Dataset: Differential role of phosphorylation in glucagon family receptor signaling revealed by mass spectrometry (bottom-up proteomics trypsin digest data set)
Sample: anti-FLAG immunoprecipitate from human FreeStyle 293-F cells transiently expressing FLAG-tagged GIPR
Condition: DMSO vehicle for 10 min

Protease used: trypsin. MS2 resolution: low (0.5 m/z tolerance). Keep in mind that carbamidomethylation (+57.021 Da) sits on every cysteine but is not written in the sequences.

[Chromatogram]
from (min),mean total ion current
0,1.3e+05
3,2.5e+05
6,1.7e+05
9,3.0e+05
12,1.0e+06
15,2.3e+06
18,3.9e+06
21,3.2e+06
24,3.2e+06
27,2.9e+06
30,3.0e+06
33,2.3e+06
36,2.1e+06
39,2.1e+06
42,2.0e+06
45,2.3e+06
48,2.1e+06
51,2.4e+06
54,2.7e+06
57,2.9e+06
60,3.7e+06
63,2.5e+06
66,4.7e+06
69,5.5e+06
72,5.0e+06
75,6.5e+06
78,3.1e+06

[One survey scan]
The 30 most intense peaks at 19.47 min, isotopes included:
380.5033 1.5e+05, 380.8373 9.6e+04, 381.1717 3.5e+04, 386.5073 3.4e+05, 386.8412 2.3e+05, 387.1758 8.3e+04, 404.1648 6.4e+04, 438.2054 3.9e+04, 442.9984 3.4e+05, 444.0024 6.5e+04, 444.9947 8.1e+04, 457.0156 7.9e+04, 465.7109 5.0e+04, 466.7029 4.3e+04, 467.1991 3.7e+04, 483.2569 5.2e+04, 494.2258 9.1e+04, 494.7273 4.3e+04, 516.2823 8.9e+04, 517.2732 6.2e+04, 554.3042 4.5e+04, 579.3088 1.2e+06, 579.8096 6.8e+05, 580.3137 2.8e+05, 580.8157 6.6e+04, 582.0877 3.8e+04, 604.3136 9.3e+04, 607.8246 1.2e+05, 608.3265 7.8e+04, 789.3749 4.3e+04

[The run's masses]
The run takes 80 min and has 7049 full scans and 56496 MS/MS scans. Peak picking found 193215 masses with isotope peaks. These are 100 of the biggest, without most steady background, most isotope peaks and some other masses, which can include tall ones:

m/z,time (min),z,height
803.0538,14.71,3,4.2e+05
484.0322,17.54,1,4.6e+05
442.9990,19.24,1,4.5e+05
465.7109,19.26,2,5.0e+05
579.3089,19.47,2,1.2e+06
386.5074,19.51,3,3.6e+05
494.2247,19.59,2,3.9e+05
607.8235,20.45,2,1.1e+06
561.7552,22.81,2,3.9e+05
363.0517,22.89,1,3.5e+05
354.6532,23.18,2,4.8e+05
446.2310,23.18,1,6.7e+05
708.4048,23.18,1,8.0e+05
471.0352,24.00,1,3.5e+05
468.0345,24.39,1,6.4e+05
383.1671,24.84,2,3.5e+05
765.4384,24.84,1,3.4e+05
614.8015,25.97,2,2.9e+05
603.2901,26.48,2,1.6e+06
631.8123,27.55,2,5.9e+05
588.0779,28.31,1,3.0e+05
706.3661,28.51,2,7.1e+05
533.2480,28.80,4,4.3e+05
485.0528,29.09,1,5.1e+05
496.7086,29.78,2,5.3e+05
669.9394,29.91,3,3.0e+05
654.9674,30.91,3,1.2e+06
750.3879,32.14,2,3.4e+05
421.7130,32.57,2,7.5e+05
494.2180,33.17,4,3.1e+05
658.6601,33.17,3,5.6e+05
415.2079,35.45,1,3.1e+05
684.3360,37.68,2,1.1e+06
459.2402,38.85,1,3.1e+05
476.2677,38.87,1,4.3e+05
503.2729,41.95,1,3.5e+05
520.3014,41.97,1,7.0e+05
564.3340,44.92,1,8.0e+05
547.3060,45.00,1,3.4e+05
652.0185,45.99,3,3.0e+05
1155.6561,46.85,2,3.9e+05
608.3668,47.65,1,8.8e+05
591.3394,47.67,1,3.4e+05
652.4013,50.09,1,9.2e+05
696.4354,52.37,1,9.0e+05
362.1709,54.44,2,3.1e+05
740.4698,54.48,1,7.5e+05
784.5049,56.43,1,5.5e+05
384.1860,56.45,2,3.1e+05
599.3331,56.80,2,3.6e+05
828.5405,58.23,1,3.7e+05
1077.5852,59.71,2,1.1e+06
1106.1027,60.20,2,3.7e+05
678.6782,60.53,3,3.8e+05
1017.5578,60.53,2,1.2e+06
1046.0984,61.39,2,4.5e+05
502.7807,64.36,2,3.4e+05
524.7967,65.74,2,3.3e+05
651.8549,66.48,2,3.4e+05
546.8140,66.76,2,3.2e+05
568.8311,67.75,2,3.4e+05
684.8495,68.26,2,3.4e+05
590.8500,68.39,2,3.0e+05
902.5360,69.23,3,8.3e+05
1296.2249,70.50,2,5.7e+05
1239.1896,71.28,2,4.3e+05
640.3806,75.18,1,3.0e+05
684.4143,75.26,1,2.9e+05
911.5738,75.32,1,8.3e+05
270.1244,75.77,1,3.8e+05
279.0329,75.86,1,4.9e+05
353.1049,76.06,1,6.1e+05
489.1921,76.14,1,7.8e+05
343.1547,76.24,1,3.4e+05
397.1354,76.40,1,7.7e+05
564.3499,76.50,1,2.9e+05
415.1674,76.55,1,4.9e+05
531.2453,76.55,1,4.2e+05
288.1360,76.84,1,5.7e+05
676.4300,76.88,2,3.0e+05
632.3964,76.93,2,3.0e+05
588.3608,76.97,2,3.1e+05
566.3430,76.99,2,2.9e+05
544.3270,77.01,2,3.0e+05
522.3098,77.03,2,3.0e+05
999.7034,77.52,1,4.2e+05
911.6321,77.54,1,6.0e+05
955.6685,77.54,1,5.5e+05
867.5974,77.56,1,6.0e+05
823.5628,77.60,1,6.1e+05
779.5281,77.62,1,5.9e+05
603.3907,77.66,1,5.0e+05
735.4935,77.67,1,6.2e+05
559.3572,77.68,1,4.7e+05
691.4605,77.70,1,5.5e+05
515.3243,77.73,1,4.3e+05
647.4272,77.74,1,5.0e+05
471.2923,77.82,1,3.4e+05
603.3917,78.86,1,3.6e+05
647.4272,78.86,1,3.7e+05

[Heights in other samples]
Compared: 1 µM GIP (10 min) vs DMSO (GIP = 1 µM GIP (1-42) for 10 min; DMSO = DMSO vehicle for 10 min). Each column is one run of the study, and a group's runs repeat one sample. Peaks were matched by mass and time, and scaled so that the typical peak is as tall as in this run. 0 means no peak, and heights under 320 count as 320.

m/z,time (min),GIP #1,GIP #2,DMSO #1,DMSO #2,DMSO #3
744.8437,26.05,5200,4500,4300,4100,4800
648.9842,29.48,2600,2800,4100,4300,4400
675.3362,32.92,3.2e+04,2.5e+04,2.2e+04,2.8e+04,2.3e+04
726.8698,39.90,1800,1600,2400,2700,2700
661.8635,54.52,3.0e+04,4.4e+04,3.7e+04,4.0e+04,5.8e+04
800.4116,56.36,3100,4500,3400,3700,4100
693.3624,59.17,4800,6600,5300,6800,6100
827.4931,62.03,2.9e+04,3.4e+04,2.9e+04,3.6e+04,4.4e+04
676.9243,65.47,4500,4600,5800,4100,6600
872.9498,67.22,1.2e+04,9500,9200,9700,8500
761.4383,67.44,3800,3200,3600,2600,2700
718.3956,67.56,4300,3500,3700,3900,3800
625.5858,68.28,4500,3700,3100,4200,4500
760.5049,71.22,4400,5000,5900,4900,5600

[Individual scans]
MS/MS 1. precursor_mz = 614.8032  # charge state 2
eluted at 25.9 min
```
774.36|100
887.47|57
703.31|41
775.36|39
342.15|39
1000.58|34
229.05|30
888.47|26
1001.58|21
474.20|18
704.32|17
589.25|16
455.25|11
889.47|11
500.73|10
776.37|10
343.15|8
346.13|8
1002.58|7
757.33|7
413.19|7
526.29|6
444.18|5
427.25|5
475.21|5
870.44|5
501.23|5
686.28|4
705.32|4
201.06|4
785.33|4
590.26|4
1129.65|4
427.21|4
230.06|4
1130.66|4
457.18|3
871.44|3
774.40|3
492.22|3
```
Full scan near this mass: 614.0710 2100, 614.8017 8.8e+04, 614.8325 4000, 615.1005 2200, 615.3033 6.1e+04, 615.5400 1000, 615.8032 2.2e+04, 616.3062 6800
Candidate: VEIIANDQGNR (prob. 80%); alternatively VEILANDQGNR (prob. 20%)
Peak assignments for the leading candidate: 201.06 = a2 | 229.05 = b2 | 342.15 = b3 | 346.13 = y3 | 427.25 = a4 | 444.18 = y8^2 | 455.25 = b4 | 457.18 = y4-17 | 474.20 = y4 | 475.21 = y4 13C | 500.73 = y9^2 | 526.29 = b5 | 589.25 = y5 | 590.26 = y5 13C | 686.28 = y6-17 | 703.31 = y6 | 704.32 = y6 13C | 757.33 = y7-17 | 774.36 = y7 | 870.44 = y8-17 | 871.44 = y8-17 13C | 887.47 = y8 | 888.47 = y8 13C | 1000.58 = y9 | 1001.58 = y9 13C | 1129.65 = y10 | 1130.66 = y10 13C

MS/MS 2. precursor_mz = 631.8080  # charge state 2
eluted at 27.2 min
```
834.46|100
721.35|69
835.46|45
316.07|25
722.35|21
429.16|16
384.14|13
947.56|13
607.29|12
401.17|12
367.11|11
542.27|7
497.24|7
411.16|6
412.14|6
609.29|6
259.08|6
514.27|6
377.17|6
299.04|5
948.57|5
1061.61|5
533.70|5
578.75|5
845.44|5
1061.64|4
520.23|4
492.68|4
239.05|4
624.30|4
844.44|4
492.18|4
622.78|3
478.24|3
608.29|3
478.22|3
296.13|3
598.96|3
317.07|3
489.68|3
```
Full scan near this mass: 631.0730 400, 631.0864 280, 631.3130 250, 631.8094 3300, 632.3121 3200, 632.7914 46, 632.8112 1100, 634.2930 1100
Candidate: SNNIINETTTR (prob. 99%)
Peak assignments: 259.08 = y2-17 | 299.04 = b3-17 | 316.07 = b3 | 377.17 = y3 | 401.17 = a4 | 411.16 = b4-18 | 429.16 = b4 | 478.24 = y4 | 514.27 = a5 | 542.27 = b5 | 607.29 = y5 | 608.29 = y5 13C | 622.78 = p-18^2 | 721.35 = y6 | 722.35 = y6 13C | 834.46 = y7 | 835.46 = y7 13C | 947.56 = y8 | 948.57 = y8 13C | 1061.61 = y9

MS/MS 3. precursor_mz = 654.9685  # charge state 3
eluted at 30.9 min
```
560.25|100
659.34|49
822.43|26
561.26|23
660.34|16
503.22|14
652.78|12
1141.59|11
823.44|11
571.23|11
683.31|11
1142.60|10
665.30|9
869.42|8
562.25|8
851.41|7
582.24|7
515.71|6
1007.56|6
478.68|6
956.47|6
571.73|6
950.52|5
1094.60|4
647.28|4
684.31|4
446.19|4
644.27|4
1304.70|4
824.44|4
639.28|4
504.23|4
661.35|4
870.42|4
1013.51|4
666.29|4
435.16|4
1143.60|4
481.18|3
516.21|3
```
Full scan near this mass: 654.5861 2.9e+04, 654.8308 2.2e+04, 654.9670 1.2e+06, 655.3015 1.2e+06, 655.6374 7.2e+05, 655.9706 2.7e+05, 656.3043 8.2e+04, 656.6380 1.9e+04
Candidate: NAHSATTWSGQYVGGAEAR (prob. 99%)
Peak assignments: 435.16 = b8^2 | 446.19 = y4 | 478.68 = b9^2 | 481.18 = b5 | 503.22 = y5 | 560.25 = y6 | 561.26 = y6 13C | 571.23 = b11^2 | 582.24 = b6 | 652.78 = b12^2 | 659.34 = y7 | 660.34 = y7 13C | 665.30 = b7-18 | 683.31 = b7 | 684.31 = b7 13C | 822.43 = y8 | 823.44 = y8 13C | 851.41 = b8-18 | 869.42 = b8 | 870.42 = b8 13C | 950.52 = y9 | 956.47 = b9 | 1007.56 = y10 | 1013.51 = b10 | 1094.60 = y11 | 1141.59 = b11 | 1142.60 = b11 13C | 1304.70 = b12

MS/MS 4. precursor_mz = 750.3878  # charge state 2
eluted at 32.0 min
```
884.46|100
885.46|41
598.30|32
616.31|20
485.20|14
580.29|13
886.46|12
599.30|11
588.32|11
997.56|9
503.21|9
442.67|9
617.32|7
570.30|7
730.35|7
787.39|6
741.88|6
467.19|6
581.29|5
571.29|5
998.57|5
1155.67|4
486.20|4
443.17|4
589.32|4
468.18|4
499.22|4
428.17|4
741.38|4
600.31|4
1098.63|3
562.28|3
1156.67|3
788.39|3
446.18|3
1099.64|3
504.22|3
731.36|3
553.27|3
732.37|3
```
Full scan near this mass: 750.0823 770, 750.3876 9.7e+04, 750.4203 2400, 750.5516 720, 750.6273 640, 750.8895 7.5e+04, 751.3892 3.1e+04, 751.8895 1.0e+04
Candidate: GLSSGTLPGPGNEASR (prob. 90%)
Peak assignments: 442.67 = y9^2 | 485.20 = b6-18 | 503.21 = b6 | 504.22 = b6 13C | 588.32 = a7 | 598.30 = b7-18 | 599.30 = b7-18 13C | 616.31 = b7 | 617.32 = b7 13C | 730.35 = y7 | 731.36 = y7 13C | 741.38 = p-18^2 | 787.39 = y8 | 788.39 = y8 13C | 884.46 = y9 | 885.46 = y9 13C | 997.56 = y10 | 998.57 = y10 13C | 1098.63 = y11 | 1099.64 = y11 13C | 1155.67 = y12 | 1156.67 = y12 13C

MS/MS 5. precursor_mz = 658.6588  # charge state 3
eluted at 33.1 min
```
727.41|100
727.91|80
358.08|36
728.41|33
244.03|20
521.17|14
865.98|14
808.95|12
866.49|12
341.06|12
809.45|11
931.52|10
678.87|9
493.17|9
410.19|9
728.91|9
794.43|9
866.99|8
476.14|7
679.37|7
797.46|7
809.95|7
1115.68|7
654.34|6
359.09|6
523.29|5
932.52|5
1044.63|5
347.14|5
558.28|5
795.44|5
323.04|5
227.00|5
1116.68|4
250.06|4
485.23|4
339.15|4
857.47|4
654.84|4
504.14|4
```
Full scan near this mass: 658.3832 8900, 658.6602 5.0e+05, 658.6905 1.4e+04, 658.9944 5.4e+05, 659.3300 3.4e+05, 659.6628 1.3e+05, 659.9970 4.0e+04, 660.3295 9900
Candidate: DQNYPGAIAIHHPNVAEK (prob. 99%)
Peak assignments: 227.00 = b2-17 | 244.03 = b2 | 341.06 = b3-17 | 347.14 = y3 | 358.08 = b3 | 359.09 = b3 13C | 410.19 = y11^3 | 493.17 = a4 | 504.14 = b4-17 | 521.17 = b4 | 558.28 = y10^2 | 678.87 = y13^2 | 727.41 = y14^2 | 794.43 = y7 | 795.44 = y7 13C | 808.95 = y15^2 | 865.98 = y16^2 | 931.52 = y8 | 932.52 = y8 13C | 1044.63 = y9 | 1115.68 = y10 | 1116.68 = y10 13C

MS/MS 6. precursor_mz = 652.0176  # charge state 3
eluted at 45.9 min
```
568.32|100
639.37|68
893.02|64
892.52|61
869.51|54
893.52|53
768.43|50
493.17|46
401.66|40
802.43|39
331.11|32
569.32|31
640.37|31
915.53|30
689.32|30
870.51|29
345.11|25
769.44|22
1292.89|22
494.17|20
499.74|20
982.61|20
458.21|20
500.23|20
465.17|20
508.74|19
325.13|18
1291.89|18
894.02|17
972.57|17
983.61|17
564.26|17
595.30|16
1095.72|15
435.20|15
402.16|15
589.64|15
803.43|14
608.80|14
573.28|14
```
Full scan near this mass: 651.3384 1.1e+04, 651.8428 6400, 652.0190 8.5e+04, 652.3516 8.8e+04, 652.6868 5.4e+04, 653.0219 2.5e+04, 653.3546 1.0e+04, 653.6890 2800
Candidate: VAPEEHPVLLTEAPLNPK (prob. 90%)
Peak assignments: 435.20 = y8^2 | 568.32 = y5 | 569.32 = y5 13C | 595.30 = y16^3 | 639.37 = y6 | 640.37 = y6 13C | 768.43 = y7 | 769.44 = y7 13C | 869.51 = y8 | 870.51 = y8 13C | 892.52 = y16^2 | 972.57 = b9 | 982.61 = y9 | 1095.72 = y10 | 1291.89 = y12

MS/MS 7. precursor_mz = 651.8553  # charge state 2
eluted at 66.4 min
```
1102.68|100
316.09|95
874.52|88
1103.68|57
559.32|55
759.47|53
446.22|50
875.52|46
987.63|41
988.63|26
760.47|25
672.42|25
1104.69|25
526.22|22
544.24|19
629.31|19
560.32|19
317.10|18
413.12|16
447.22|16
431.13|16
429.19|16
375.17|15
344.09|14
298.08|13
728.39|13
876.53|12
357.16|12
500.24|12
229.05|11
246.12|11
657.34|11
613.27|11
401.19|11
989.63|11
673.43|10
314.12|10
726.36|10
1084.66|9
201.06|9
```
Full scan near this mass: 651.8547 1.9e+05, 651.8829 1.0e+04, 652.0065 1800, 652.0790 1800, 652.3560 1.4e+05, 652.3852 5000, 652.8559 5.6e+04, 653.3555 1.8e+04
Candidate: SLDLDSIIAEVK (prob. 99%)
Peak assignments: 201.06 = b2 | 229.05 = y2-17 | 246.12 = y2 | 298.08 = b3-18 | 316.09 = b3 | 357.16 = y3-18 | 375.17 = y3 | 401.19 = a4 | 429.19 = b4 | 446.22 = y4 | 447.22 = y4 13C | 526.22 = b5-18 | 544.24 = b5 | 559.32 = y5 | 560.32 = y5 13C | 613.27 = b6-18 | 672.42 = y6 | 673.43 = y6 13C | 726.36 = b7-18 | 759.47 = y7 | 760.47 = y7 13C | 874.52 = y8 | 875.52 = y8 13C | 987.63 = y9 | 988.63 = y9 13C | 1084.66 = y10-18 | 1102.68 = y10 | 1103.68 = y10 13C

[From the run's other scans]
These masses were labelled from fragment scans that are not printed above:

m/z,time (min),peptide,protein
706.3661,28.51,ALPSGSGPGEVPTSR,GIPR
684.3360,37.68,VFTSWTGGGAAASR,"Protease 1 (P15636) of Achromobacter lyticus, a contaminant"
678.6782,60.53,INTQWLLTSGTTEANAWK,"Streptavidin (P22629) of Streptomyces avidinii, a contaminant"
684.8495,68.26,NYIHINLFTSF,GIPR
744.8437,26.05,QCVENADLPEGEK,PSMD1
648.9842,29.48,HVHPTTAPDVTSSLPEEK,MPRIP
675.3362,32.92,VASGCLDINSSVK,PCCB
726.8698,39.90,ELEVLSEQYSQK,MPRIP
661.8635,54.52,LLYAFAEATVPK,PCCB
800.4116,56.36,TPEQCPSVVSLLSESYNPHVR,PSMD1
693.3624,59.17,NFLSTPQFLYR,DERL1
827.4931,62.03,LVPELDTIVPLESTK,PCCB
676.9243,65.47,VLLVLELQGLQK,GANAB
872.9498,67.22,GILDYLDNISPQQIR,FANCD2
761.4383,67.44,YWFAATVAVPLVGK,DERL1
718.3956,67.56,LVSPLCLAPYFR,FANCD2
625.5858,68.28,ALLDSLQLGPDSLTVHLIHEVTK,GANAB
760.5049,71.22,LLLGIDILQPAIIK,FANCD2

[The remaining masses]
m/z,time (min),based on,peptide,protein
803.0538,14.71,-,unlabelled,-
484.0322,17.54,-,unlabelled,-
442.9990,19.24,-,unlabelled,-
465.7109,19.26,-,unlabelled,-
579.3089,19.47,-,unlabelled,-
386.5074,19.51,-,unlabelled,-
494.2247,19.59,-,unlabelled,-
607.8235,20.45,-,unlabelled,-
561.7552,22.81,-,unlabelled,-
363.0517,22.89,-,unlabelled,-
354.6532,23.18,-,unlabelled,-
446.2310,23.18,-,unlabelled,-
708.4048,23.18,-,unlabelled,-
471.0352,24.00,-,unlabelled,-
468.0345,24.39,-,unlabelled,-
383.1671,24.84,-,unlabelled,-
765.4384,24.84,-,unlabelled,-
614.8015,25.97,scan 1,VEIIANDQGNR (I or L uncertain),HSPA1A (or a close relative)
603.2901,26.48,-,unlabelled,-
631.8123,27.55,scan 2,SNNIINETTTR,SMC4
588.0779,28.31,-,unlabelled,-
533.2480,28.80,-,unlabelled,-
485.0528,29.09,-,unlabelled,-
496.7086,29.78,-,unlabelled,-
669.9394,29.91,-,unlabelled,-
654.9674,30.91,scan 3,NAHSATTWSGQYVGGAEAR,"Streptavidin (P22629) of Streptomyces avidinii, a contaminant"
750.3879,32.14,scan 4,GLSSGTLPGPGNEASR,GIPR
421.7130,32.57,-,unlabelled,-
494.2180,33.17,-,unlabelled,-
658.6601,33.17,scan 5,DQNYPGAIAIHHPNVAEK,"Protease 1 (P15636) of Achromobacter lyticus, a contaminant"
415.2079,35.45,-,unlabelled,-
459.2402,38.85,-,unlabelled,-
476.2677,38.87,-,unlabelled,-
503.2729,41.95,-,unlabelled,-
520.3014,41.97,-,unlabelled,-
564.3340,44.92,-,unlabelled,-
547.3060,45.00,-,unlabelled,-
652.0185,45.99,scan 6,VAPEEHPVLLTEAPLNPK,ACTG1 (or a close relative)
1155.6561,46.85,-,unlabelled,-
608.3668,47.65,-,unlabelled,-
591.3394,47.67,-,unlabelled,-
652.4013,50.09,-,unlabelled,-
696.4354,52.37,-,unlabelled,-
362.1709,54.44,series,"probably a PEG-type polymer or detergent, in a series with steps of C2H4O",-
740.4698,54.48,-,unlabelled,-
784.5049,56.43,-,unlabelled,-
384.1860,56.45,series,"probably a PEG-type polymer or detergent, in a series with steps of C2H4O",-
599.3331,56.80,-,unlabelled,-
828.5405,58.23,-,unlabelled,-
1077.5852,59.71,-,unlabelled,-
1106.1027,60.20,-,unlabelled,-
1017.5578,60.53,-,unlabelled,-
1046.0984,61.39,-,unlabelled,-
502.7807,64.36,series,"probably a PEG-type polymer or detergent, in a series with steps of C2H4O",-
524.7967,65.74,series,"probably a PEG-type polymer or detergent, in a series with steps of C2H4O",-
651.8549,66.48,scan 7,SLDLDSIIAEVK,"KRT1 (or a close relative), a contaminant"
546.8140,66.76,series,"probably a PEG-type polymer or detergent, in a series with steps of C2H4O",-
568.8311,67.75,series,"probably a PEG-type polymer or detergent, in a series with steps of C2H4O",-
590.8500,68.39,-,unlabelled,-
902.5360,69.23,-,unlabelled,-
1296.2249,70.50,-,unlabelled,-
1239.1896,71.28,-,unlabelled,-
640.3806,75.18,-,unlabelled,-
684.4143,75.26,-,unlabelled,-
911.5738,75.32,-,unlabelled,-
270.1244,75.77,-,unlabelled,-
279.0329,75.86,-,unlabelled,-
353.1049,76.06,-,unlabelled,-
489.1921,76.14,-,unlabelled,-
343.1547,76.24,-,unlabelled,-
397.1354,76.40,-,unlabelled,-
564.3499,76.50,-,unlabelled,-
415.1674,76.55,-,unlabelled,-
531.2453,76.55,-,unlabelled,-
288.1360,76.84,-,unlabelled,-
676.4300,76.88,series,"probably a PEG-type polymer or detergent, in a series with steps of C2H4O",-
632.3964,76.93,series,"probably a PEG-type polymer or detergent, in a series with steps of C2H4O",-
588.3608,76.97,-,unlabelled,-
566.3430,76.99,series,"probably a PEG-type polymer or detergent, in a series with steps of C2H4O",-
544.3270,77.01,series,"probably a PEG-type polymer or detergent, in a series with steps of C2H4O",-
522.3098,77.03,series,"probably a PEG-type polymer or detergent, in a series with steps of C2H4O",-
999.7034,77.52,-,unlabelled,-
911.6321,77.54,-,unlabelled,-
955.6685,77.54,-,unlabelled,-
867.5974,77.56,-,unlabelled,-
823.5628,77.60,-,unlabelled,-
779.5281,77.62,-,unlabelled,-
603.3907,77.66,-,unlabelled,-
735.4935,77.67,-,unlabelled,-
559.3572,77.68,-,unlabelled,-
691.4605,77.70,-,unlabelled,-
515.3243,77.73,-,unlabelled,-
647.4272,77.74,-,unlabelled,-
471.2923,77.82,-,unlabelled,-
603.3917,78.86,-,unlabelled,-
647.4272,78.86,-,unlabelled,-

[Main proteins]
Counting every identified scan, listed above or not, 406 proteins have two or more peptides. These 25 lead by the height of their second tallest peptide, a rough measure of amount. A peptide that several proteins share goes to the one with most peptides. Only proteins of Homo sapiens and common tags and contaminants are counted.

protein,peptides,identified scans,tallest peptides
"Protease 1 (P15636, Achromobacter lyticus), a common contaminant",10,88,1.1e+06 5.8e+05 1.7e+05
"Streptavidin (P22629, Streptomyces avidinii), a common contaminant",10,99,1.2e+06 3.8e+05 1.6e+05
"Gastric inhibitory polypeptide receptor (GIPR, P48546)",12,51,7.1e+05 3.4e+05 3.4e+05
"Heat shock 70 kDa protein 1A (HSPA1A, P0DMV8)",18,68,2.9e+05 2.8e+05 1.6e+05
"Keratin, type II cytoskeletal 1 (KRT1, P04264), a common contaminant",22,74,3.4e+05 2.4e+05 2.2e+05
"Keratin, type I cytoskeletal 9 (KRT9, P35527), a common contaminant",19,42,1.7e+05 1.4e+05 5.8e+04
"Calmodulin-1 (CALM1, P0DP23)",2,7,1.7e+05 1.2e+05
"Myosin regulatory light chain 12A (MYL12A, P19105) (or a close relative)",7,19,1.1e+05 1.1e+05 9.2e+04
"Myosin light polypeptide 6 (MYL6, P60660)",6,23,1.7e+05 9.4e+04 6.3e+04
"Myosin-9 (MYH9, P35579)",50,136,1.2e+05 8.9e+04 8.2e+04
"Tubulin alpha-1B chain (TUBA1B, P68363) (or a close relative)",2,8,2.1e+05 6.7e+04
"Vimentin (VIM, P08670)",17,39,8.5e+04 6.5e+04 6.1e+04
"Tubulin beta-4B chain (TUBB4B, P68371)",14,57,1.7e+05 5.8e+04 3.9e+04
"Albumin (ALB, P02769, Bos taurus), a common contaminant",21,64,8.4e+04 5.2e+04 4.8e+04
"Methylcrotonoyl-CoA carboxylase beta chain, mitochondrial (MCCC2, Q9HCC0)",12,46,6.6e+04 5.1e+04 4.7e+04
"Lipoamide acyltransferase component of branched-chain alpha-keto acid dehydrogenase complex, mitochondrial (DBT, P11182)",6,25,6.2e+04 4.0e+04 2.8e+04
"Dihydrolipoyllysine-residue acetyltransferase component of pyruvate dehydrogenase complex, mitochondrial (DLAT, P10515)",9,23,4.8e+04 3.9e+04 3.6e+04
"Actin, cytoplasmic 2 (ACTG1, P63261) (or a close relative)",9,24,3.0e+05 3.5e+04 2.3e+04
"Keratin, type I cytoskeletal 10 (KRT10, P13645), a common contaminant",17,34,4.9e+04 3.2e+04 2.5e+04
"BAG family molecular chaperone regulator 2 (BAG2, O95816)",5,12,6.7e+04 3.2e+04 1.2e+04
"Sarcoplasmic/endoplasmic reticulum calcium ATPase 2 (ATP2A2, P16615)",15,46,3.9e+04 3.1e+04 2.6e+04
"Small ribosomal subunit protein eS7 (RPS7, P62081)",3,11,4.3e+04 3.1e+04 1.7e+04
"Tubulin alpha-1A chain (TUBA1A, Q71U36) (or a close relative)",7,25,6.9e+04 3.0e+04 2.8e+04
"Propionyl-CoA carboxylase beta chain, mitochondrial (PCCB, P05166)",13,40,3.7e+04 2.9e+04 2.2e+04
"Stress-70 protein, mitochondrial (HSPA9, P38646)",14,39,3.1e+04 2.9e+04 2.7e+04

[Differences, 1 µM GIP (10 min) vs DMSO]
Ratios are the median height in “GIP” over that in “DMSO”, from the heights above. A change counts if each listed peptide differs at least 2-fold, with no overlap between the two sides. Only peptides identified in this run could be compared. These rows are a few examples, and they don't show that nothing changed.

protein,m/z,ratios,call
"Derlin-1 (DERL1, Q9BUN8)","693.3624, 761.4383","0.93, 1.3",no clear difference
"26S proteasome non-ATPase regulatory subunit 1 (PSMD1, Q99460)","744.8437, 800.4116","1.1, 1",no clear difference
"Fanconi anemia group D2 protein (FANCD2, Q9BXW9)","872.9498, 760.5049, 718.3956","1.2, 0.84, 1",no clear difference
"Propionyl-CoA carboxylase beta chain, mitochondrial (PCCB, P05166)","661.8635, 827.4931, 675.3362","0.93, 0.88, 1.2",no clear difference
"Neutral alpha-glucosidase AB (GANAB, Q14697)","676.9243, 625.5858","0.78, 0.98",no clear difference
"Myosin phosphatase Rho-interacting protein (MPRIP, Q6WCQ1)","648.9842, 726.8698","0.63, 0.63",no clear difference